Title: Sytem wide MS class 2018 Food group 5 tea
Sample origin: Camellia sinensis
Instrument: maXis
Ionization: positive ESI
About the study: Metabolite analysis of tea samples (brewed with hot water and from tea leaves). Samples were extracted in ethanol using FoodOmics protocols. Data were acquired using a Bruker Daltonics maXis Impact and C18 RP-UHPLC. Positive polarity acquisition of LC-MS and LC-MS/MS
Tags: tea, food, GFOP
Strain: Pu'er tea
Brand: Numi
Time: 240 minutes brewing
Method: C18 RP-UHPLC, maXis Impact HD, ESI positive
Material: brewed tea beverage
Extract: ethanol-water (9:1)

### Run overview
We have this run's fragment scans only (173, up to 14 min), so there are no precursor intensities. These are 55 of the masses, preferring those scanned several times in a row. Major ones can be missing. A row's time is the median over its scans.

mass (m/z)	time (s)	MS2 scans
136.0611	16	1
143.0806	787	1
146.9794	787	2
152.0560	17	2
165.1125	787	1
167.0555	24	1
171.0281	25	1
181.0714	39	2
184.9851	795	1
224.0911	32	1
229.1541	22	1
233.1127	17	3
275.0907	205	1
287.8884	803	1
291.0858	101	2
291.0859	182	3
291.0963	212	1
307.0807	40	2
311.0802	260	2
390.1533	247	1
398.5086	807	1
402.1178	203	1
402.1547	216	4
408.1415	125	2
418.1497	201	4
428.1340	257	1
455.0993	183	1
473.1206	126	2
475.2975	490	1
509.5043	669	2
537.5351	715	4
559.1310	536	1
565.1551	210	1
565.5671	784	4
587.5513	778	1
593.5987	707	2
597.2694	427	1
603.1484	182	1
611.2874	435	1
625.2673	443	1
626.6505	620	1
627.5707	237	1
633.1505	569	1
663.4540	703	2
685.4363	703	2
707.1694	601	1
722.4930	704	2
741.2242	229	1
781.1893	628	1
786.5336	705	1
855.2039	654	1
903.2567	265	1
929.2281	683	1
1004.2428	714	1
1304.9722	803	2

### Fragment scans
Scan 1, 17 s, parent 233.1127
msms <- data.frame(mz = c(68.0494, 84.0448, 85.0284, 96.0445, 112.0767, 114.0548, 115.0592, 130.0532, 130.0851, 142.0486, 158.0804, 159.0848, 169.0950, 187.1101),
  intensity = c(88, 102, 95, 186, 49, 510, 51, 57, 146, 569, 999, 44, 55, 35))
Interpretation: Likely formula C9H16N2O5 ([M+H]+, ion C9H17N2O5+). Class: Carboxylic acids and derivatives.
Annotated peaks: 68.0494 = C4H6N+ (loss of C5H11NO5); 84.0448 = C4H6NO+ (loss of C5H11NO4); 85.0284 = C4H5O2+ (loss of C5H12N2O3); 96.0445 = C5H6NO+ (loss of C4H11NO4); 114.0548 = C5H8NO2+ (loss of C4H9NO3); 130.0851 = C6H12NO2+ (loss of C3H5NO3); 142.0486 = C6H8NO3+ (loss of C3H9NO2); 158.0804 = C7H12NO3+ (loss of C2H5NO2)

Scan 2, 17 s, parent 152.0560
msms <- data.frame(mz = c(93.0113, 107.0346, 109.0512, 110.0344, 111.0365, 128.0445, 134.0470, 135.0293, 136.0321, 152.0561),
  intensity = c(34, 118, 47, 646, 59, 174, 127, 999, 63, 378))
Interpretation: [M+H]+, C5H5N5O, n1c(N)nc(O)c2[nH]cnc12, guanine [level 2]. Belongs to Organoheterocyclic compounds / Imidazopyrimidines.
Annotated peaks: 109.0512 = C4H5N4+ (loss of HNCO); 110.0344 = C4H4N3O+ (loss of CH2N2); 135.0293 = C5H3N4O+ (loss of NH3); 152.0561 = C5H6N5O+ (precursor)

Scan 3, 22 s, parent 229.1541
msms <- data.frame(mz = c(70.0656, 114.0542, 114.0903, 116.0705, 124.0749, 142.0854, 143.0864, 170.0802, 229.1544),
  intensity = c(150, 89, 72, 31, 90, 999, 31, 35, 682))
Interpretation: Tentatively Tmap, CC(C(=O)N1CCCC1C(=O)[O-])[N+](C)(C)C (C11H21N2O3, [M]+).
Structure candidates, most likely first: Tmap, CC(C(=O)N1CCCC1C(=O)[O-])[N+](C)(C)C as [M]+ (68%); C[N+](C)(C)CCC(=O)N1CCCC1C(=O)O as [M]+ (in silico) (3%); not listed (29%)
Annotated peaks: 70.0656 = C4H8N+ (loss of C7H13NO3); 114.0542 = C5H8NO2+ (loss of C6H13NO); 114.0903 = C6H12NO+ (loss of C5H9NO2); 124.0749 = C7H10NO+ (loss of C4H11NO2); 142.0854 = C7H12NO2+ (loss of C4H9NO); 229.1544 = C11H21N2O3+ (precursor)

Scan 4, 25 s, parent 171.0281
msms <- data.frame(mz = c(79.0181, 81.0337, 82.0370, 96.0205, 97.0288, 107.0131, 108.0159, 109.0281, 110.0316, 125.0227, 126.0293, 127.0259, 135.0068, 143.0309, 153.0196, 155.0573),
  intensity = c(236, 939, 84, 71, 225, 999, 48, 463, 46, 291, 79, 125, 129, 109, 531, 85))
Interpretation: Likely formula C7H6O5 ([M+H]+, ion C7H7O5+).
Annotated peaks: 79.0181 = C5H3O+ (loss of C2H4O4); 81.0337 = C5H5O+ (loss of C2H2O4); 97.0288 = C5H5O2+ (loss of C2H2O3); 109.0281 = C6H5O2+ (loss of CH2O3); 125.0227 = C6H5O3+ (loss of CH2O2)

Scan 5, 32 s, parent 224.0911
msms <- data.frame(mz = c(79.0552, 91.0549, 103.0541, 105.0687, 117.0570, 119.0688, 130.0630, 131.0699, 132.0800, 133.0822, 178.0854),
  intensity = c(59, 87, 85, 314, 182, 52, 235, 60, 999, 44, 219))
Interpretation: Tentatively 2-(carboxymethylamino)-3-phenylpropanoic acid, O=C(O)CNC(Cc1ccccc1)C(=O)O (C11H13NO4, [M+H]+). Class: Carboxylic acids and derivatives.
Structure candidates for C11H13NO4 [M+H]+, most likely first: 2-(carboxymethylamino)-3-phenylpropanoic acid, O=C(O)CNC(Cc1ccccc1)C(=O)O (61%); not listed (39%)
Annotated peaks: 91.0549 = C7H7+ (loss of C4H7NO4); 103.0541 = C8H7+ (loss of C3H7NO4); 105.0687 = C8H9+ (loss of C3H5NO4); 117.0570 = C8H7N+•; 119.0688 = C5H11O3+ (loss of C6H3NO); 131.0699 = C6H11O3+ (loss of C5H3NO); 132.0800 = C9H10N+ (loss of C2H4O4); 178.0854 = C10H12NO2+ (loss of CH2O2)

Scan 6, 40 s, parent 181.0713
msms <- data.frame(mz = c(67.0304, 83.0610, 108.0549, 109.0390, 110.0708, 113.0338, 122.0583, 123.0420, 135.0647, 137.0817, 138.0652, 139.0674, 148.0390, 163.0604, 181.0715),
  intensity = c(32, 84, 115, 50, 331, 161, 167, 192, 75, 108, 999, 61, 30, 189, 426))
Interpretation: Level 2: Theobromine | C7H8N4O2 | [M+H]+ | Cn1cnc2c1c(=O)[nH]c(=O)n2C. Belongs to Organoheterocyclic compounds / Imidazopyrimidines.
Annotated peaks: 83.0610 = C4H7N2+ (loss of C3H2N2O2); 108.0549 = C5H6N3+ (loss of C2H3NO2); 109.0390 = C5H5N2O+ (loss of C2H4N2O); 110.0708 = C5H8N3+ (loss of C2HNO2); 113.0338 = C4H5N2O2+ (loss of C3H4N2); 122.0583 = C5H6N4+•; 123.0420 = C5H5N3O+•; 137.0817 = C6H9N4+ (loss of CO2); 138.0652 = C6H8N3O+ (loss of HNCO); 163.0604 = C7H7N4O+ (loss of H2O); 181.0715 = C7H9N4O2+ (precursor)

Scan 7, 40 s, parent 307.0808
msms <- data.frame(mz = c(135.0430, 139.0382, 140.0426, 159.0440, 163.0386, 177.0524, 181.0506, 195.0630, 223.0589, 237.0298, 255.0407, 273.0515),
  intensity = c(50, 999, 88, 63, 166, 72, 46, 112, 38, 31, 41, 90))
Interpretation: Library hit: Epigallocatechin; C15H14O7; [M+H]+; Oc1cc(O)c2c(c1)OC(c1cc(O)c(O)c(O)c1)C(O)C2. (Phenylpropanoids and polyketides > Flavonoids).
Annotated peaks: 135.0430 = C8H7O2+ (loss of C7H8O5); 139.0382 = C7H7O3+ (loss of C8H8O4); 159.0440 = C10H7O2+ (loss of C5H8O5); 163.0386 = C9H7O3+ (loss of C6H8O4); 223.0589 = C11H11O5+ (loss of C4H4O2)

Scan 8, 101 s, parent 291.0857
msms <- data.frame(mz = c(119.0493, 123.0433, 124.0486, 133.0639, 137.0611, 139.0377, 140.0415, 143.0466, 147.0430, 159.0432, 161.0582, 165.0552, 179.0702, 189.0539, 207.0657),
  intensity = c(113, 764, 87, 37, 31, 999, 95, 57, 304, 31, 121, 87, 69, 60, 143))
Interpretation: [M+H]+, C15H14O6, Oc1cc(O)c2c(c1)OC(c1ccc(O)c(O)c1)C(O)C2, epicatechin [level 2] The isomer 3`,4,4`,5,7-Pentahydroxyflavan (Oc1cc(O)c2c(c1)OC(c1ccc(O)c(O)c1)CC2O) fits about as well. (Phenylpropanoids and polyketides > Flavonoids).
Annotated peaks: 119.0493 = C8H7O+ (loss of C7H8O5); 123.0433 = C7H7O2+ (loss of C8H8O4); 133.0639 = C9H9O+ (loss of C6H6O5); 139.0377 = C7H7O3+ (loss of C8H8O3); 147.0430 = C9H7O2+ (loss of C6H8O4); 159.0432 = C10H7O2+ (loss of C5H8O4); 161.0582 = C10H9O2+ (loss of C5H6O4); 165.0552 = C9H9O3+ (loss of C6H6O3); 179.0702 = C10H11O3+ (loss of C5H4O3); 189.0539 = C11H9O3+ (loss of C4H6O3); 207.0657 = C11H11O4+ (loss of C4H4O2)

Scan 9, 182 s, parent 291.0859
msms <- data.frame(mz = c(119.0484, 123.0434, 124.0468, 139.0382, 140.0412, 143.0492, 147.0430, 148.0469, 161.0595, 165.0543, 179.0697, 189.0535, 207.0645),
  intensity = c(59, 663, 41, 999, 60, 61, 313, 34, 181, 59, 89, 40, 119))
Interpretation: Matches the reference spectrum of epicatechin. Formula C15H14O6, ion [M+H]+, structure Oc1cc(O)c2c(c1)OC(c1ccc(O)c(O)c1)C(O)C2. Alternative with the same formula: 3`,4,4`,5,7-Pentahydroxyflavan (Oc1cc(O)c2c(c1)OC(c1ccc(O)c(O)c1)CC2O). Compound class: Phenylpropanoids and polyketides / Flavonoids.
Annotated peaks: 119.0484 = C8H7O+ (loss of C7H8O5); 123.0434 = C7H7O2+ (loss of C8H8O4); 139.0382 = C7H7O3+ (loss of C8H8O3); 143.0492 = C10H7O+ (loss of C5H8O5); 147.0430 = C9H7O2+ (loss of C6H8O4); 161.0595 = C10H9O2+ (loss of C5H6O4); 165.0543 = C9H9O3+ (loss of C6H6O3); 179.0697 = C10H11O3+ (loss of C5H4O3); 189.0535 = C11H9O3+ (loss of C4H6O3); 207.0645 = C11H11O4+ (loss of C4H4O2)

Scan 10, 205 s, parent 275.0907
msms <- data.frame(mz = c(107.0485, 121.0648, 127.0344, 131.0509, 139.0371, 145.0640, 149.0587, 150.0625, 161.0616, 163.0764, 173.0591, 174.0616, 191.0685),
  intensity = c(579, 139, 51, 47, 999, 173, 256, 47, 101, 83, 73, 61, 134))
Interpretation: Likely Afzelechin, Oc1ccc(C2Oc3cc(O)cc(O)c3CC2O)cc1 (C15H14O5, [M+H]+). Class: Flavonoids.
Structure candidates for C15H14O5 [M+H]+, most likely first: Afzelechin, Oc1ccc(C2Oc3cc(O)cc(O)c3CC2O)cc1 (87%); not listed (13%)
Annotated peaks: 107.0485 = C7H7O+ hydroxybenzyl; 121.0648 = C8H9O+ (loss of C7H6O4); 145.0640 = C10H9O+ (loss of C5H6O4); 149.0587 = C9H9O2+ (loss of C6H6O3); 173.0591 = C11H9O2+ (loss of C4H6O3); 191.0685 = C11H11O3+ (loss of C4H4O2)

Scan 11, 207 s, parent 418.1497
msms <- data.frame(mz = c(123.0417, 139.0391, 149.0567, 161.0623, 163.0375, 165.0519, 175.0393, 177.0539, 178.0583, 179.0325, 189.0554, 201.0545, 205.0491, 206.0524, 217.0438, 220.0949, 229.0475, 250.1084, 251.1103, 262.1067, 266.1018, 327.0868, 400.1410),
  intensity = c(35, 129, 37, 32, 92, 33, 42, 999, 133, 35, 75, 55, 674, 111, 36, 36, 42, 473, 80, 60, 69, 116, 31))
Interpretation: C21H23NO8, seen as [M+H]+. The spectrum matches N-ethyl-2-pyrrolidinone substituted flavan-3-ols (three hydroxy groups on B-ring), CCN1C(=O)CCC1c1c(O)cc(O)c2c1OC(c1cc(O)c(O)c(O)c1)C(O)C2 (MSI level 2). Class: Phenylpropanoids and polyketides > Flavonoids.
Annotated peaks: 139.0391 = C7H7O3+; 163.0375 = C9H7O3+; 175.0393 = C10H7O3+; 177.0539 = C10H9O3+; 201.0545 = C12H9O3+; 205.0491 = C11H9O4+

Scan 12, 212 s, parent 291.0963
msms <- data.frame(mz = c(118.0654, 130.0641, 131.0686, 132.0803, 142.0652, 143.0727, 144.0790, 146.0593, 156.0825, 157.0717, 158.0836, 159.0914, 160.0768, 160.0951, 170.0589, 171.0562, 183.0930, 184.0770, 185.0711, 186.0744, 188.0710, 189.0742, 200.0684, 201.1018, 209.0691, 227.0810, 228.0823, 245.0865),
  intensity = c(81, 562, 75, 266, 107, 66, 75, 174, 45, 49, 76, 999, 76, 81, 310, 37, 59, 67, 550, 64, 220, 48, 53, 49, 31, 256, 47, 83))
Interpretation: Tentatively Malonyltryptophan, O=C(O)CC(=O)NC(Cc1c[nH]c2ccccc12)C(=O)O (C14H14N2O5, [M+H]+). Class: Carboxylic acids and derivatives.
Structure candidates for C14H14N2O5 [M+H]+, most likely first: Malonyltryptophan, O=C(O)CC(=O)NC(Cc1c[nH]c2ccccc12)C(=O)O (66%); not listed (34%)
Annotated peaks: 118.0654 = C8H8N+ (loss of C6H7NO5); 130.0641 = C9H8N+ (loss of C5H7NO5); 132.0803 = C9H10N+ (loss of C5H5NO5); 142.0652 = C10H8N+ (loss of C4H7NO5); 146.0593 = C9H8NO+ (loss of C5H7NO4); 159.0914 = C10H11N2+ (loss of C4H4O5); 170.0589 = C11H8NO+ (loss of C3H7NO4); 185.0711 = C11H9N2O+ (loss of C3H6O4); 188.0710 = C11H10NO2+ (loss of C3H5NO3); 200.0684 = C12H10NO2+ (loss of C2H5NO3); 201.1018 = C12H13N2O+ (loss of C2H2O4); 227.0810 = C13H11N2O2+ (loss of CH2O2 + H2O)

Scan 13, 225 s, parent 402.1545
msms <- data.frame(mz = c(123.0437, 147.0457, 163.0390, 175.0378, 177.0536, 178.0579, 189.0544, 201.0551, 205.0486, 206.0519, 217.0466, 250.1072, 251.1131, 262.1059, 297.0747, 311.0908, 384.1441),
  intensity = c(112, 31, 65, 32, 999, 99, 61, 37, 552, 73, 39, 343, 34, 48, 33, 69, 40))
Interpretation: Putatively Puerins I-IV (C21H23NO7, [M+H]+): CCN1C(=O)CCC1c1c(O)cc(O)c2c1OC(c1ccc(O)c(O)c1)C(O)C2. Class: Flavonoids.
Annotated peaks: 123.0437 = C7H7O2+; 163.0390 = C9H7O3+; 175.0378 = C10H7O3+; 177.0536 = C10H9O3+; 189.0544 = C11H9O3+; 205.0486 = C11H9O4+ (loss of C10H15NO3); 250.1072 = C13H16NO4+ (loss of C8H8O3); 262.1059 = C14H16NO4+ (loss of C7H8O3); 311.0908 = C18H15O5+ (loss of C3H9NO2); 384.1441 = C21H22NO6+ (loss of H2O)

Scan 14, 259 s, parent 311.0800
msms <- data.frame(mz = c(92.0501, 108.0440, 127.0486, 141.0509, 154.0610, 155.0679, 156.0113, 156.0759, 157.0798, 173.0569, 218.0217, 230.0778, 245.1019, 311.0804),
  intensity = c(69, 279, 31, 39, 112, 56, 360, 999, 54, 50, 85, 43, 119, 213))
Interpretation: Likely Sulfadimethoxine, COc1cc(NS(=O)(=O)c2ccc(N)cc2)nc(OC)n1 (C12H14N4O4S, [M+H]+). Class: Benzene and substituted derivatives.
Structure candidates for C12H14N4O4S [M+H]+, most likely first: Sulfadimethoxine, COc1cc(NS(=O)(=O)c2ccc(N)cc2)nc(OC)n1 (79%); sulphamoprine, COc1cc(OC)nc(NS(=O)(=O)c2ccc(N)cc2)n1 (9%); Sulfadoxine, COc1ncnc(NS(=O)(=O)c2ccc(N)cc2)c1OC (5%); not listed (7%)
Annotated peaks: 92.0501 = C6H6N+; 108.0440 = C6H6NO+; 154.0610 = C6H8N3O2+ (loss of C6H7NO2S); 156.0113 = C6H6NO2S+ (loss of C6H9N3O2); 156.0759 = C6H10N3O2+ (loss of C6H5NO2S); 218.0217 = C6H8N3O4S+ (loss of C6H7N); 245.1019 = C12H13N4O2+ (loss of H2O2S); 311.0804 = C12H15N4O4S+ (precursor)

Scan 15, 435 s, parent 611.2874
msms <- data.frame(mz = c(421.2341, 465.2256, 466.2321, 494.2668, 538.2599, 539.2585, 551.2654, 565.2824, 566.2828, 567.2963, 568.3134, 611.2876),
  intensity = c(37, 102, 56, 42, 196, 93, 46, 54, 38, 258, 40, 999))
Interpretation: Likely formula C35H38N4O6 ([M+H]+, ion C35H39N4O6+). Class: Tetrapyrroles and derivatives.
Annotated peaks: 466.2321 = C26H32N3O5+ (loss of C9H7NO); 494.2668 = C33H36NO3+ (loss of C2H3N3O3); 538.2599 = C34H36NO5+ (loss of CH3N3O); 551.2654 = C33H35N4O4+ (loss of C2H4O2); 565.2824 = C34H37N4O4+ (loss of CH2O2); 566.2828 = C34H38N4O4+•; 567.2963 = C34H39N4O4+ (loss of CO2); 611.2876 = C35H39N4O6+ (precursor)

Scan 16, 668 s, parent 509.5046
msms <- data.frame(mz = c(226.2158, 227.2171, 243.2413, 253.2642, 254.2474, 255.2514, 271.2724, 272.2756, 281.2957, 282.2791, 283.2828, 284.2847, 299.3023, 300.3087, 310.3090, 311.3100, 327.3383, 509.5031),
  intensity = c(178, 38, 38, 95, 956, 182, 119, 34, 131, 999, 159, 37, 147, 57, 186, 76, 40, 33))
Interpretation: Tentatively N-[2-(tetradecanoylamino)ethyl]hexadecanamide, CCCCCCCCCCCCCCCC(=O)NCCNC(=O)CCCCCCCCCCCCC or a related isomer (C32H64N2O2, [M+H]+). Class: Fatty Acyls.
Annotated peaks: 226.2158 = C14H28NO+; 253.2642 = C16H33N2+; 254.2474 = C16H32NO+; 271.2724 = C16H35N2O+; 281.2957 = C18H37N2+; 282.2791 = C18H36NO+; 299.3023 = C18H39N2O+; 310.3090 = C20H40NO+ (loss of C12H25NO); 509.5031 = C32H65N2O2+ (precursor)

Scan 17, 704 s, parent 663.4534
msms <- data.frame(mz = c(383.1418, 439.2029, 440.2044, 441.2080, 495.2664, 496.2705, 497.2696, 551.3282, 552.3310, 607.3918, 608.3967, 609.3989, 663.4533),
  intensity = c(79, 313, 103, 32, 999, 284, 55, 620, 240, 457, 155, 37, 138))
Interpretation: Neutral formula C42H63O4P ([M+H]+); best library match Tris(2,4-di-tert-butylphenyl)phosphate, SMILES C(C)(C)(C)c1ccc(OP(=O)(Oc2ccc(C(C)(C)C)cc2C(C)(C)C)Oc2ccc(C(C)(C)C)cc2C(C)(C)C)c(C(C)(C)C)c1. Compound class: Organic acids and derivatives / Organic phosphoric acids and derivatives.
Annotated peaks: 383.1418 = C22H24O4P+; 439.2029 = C26H32O4P+; 495.2664 = C30H40O4P+ (loss of C12H24); 551.3282 = C34H48O4P+ (loss of C8H16); 607.3918 = C38H56O4P+ (loss of C4H8); 663.4533 = C42H64O4P+ (precursor)

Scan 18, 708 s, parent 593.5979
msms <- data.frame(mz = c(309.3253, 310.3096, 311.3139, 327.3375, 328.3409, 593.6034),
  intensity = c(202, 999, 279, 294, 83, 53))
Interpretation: [M+H]+ of C38H76N2O2; probably CCCCCCCCCCCCCCCCCC(=O)NCCNC(=O)CCCCCCCCCCCCCCCCC or a near isomer. Class: Fatty Acyls.
Annotated peaks: 309.3253 = C20H41N2+; 310.3096 = C20H40NO+; 327.3375 = C20H43N2O+

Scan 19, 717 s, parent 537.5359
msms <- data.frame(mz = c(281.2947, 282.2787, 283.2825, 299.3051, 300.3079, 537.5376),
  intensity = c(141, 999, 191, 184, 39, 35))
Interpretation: Tentatively N-[2-(hexadecanoylamino)ethyl]hexadecanamide, CCCCCCCCCCCCCCCC(=O)NCCNC(=O)CCCCCCCCCCCCCCC or a related isomer (C34H68N2O2, [M+H]+). Class: Fatty Acyls.
Annotated peaks: 281.2947 = C18H37N2+; 282.2787 = C18H36NO+; 299.3051 = C18H39N2O+; 537.5376 = C34H69N2O2+ (precursor)

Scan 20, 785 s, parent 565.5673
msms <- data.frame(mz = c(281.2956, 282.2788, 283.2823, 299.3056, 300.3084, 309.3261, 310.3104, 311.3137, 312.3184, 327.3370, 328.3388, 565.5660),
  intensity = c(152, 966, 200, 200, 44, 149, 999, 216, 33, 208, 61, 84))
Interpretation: Tentatively N-[2-(hexadecanoylamino)ethyl]octadecanamide, CCCCCCCCCCCCCCCCCC(=O)NCCNC(=O)CCCCCCCCCCCCCCC or a related isomer (C36H72N2O2, [M+H]+). Class: Fatty Acyls.
Annotated peaks: 281.2956 = C18H37N2+; 282.2788 = C18H36NO+; 299.3056 = C18H39N2O+; 309.3261 = C20H41N2+; 310.3104 = C20H40NO+; 327.3370 = C20H43N2O+; 565.5660 = C36H73N2O2+ (precursor)

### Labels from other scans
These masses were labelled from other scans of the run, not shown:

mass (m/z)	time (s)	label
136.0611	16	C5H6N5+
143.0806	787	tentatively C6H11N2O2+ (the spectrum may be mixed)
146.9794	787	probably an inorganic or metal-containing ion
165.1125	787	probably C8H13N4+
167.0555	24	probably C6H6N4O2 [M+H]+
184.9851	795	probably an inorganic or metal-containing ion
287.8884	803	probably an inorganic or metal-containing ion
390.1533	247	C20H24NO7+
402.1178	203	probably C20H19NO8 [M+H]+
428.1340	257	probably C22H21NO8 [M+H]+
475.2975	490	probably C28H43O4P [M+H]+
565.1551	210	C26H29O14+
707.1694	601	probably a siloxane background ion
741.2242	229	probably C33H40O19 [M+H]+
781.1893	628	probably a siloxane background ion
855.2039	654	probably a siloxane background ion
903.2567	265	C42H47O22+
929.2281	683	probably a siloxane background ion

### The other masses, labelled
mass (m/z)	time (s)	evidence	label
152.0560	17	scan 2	putatively guanine, C5H5N5O [M+H]+
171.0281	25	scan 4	probably C7H6O5 [M+H]+
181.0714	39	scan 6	putatively Theobromine, C7H8N4O2 [M+H]+
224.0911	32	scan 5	tentatively 2-(carboxymethylamino)-3-phenylpropanoic acid, C11H13NO4 [M+H]+
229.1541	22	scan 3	tentatively Tmap, C11H21N2O3 [M]+
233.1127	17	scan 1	probably C9H16N2O5 [M+H]+
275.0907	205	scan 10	likely Afzelechin, C15H14O5 [M+H]+
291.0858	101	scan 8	putatively epicatechin or an isomer, C15H14O6 [M+H]+
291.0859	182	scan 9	putatively epicatechin or an isomer, C15H14O6 [M+H]+
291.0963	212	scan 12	tentatively Malonyltryptophan, C14H14N2O5 [M+H]+
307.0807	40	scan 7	putatively Epigallocatechin, C15H14O7 [M+H]+
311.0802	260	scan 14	likely Sulfadimethoxine, C12H14N4O4S [M+H]+, often an added standard
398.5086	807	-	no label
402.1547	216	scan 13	putatively Puerins I-IV, C21H23NO7 [M+H]+
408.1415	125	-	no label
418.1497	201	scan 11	putatively N-ethyl-2-pyrrolidinone substituted flavan-3-ols (three hydroxy groups on B-ring), C21H23NO8 [M+H]+
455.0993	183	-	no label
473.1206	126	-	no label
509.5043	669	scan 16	tentatively N-[2-(tetradecanoylamino)ethyl]hexadecanamide or an isomer, C32H64N2O2 [M+H]+, usually a lab contaminant
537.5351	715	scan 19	tentatively N-[2-(hexadecanoylamino)ethyl]hexadecanamide or an isomer, C34H68N2O2 [M+H]+, usually a lab contaminant
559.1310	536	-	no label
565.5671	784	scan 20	tentatively N-[2-(hexadecanoylamino)ethyl]octadecanamide or an isomer, C36H72N2O2 [M+H]+, usually a lab contaminant
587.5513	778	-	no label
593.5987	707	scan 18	likely CCCCCCCCCCCCCCCCCC(=O)NCCNC(=O)CCCCCCCCCCCCCCCCC or an isomer, C38H76N2O2 [M+H]+, usually a lab contaminant
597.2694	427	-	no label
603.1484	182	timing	probably [2M+Na]+ of the molecule that gives 291.0859 (putatively epicatechin or an isomer)
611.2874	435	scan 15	probably C35H38N4O6 [M+H]+
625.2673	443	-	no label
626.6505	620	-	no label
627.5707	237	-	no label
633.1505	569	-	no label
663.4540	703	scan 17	putatively Tris(2,4-di-tert-butylphenyl)phosphate, C42H63O4P [M+H]+, usually a lab contaminant
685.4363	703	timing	probably [M+Na]+ of the molecule that gives 663.4540 (putatively Tris(2,4-di-tert-butylphenyl)phosphate), usually a lab contaminant
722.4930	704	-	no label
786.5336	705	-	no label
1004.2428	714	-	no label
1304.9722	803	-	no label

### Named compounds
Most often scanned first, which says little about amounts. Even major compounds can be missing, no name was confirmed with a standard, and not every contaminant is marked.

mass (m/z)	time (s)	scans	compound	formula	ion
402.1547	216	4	putatively Puerins I-IV	C21H23NO7	[M+H]+
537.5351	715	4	tentatively N-[2-(hexadecanoylamino)ethyl]hexadecanamide or an isomer, usually a lab contaminant	C34H68N2O2	[M+H]+
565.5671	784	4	tentatively N-[2-(hexadecanoylamino)ethyl]octadecanamide or an isomer, usually a lab contaminant	C36H72N2O2	[M+H]+
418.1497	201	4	putatively N-ethyl-2-pyrrolidinone substituted flavan-3-ols (three hydroxy groups on B-ring)	C21H23NO8	[M+H]+
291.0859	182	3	putatively epicatechin or an isomer	C15H14O6	[M+H]+
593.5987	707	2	likely CCCCCCCCCCCCCCCCCC(=O)NCCNC(=O)CCCCCCCCCCCCCCCCC or an isomer, usually a lab contaminant	C38H76N2O2	[M+H]+
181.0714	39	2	putatively Theobromine	C7H8N4O2	[M+H]+
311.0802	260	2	likely Sulfadimethoxine, often an added standard	C12H14N4O4S	[M+H]+
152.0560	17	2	putatively guanine	C5H5N5O	[M+H]+
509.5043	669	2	tentatively N-[2-(tetradecanoylamino)ethyl]hexadecanamide or an isomer, usually a lab contaminant	C32H64N2O2	[M+H]+
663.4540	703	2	putatively Tris(2,4-di-tert-butylphenyl)phosphate, usually a lab contaminant	C42H63O4P	[M+H]+
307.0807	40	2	putatively Epigallocatechin	C15H14O7	[M+H]+
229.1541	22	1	tentatively Tmap	C11H21N2O3	[M]+
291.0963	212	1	tentatively Malonyltryptophan	C14H14N2O5	[M+H]+
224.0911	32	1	tentatively 2-(carboxymethylamino)-3-phenylpropanoic acid	C11H13NO4	[M+H]+
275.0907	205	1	likely Afzelechin	C15H14O5	[M+H]+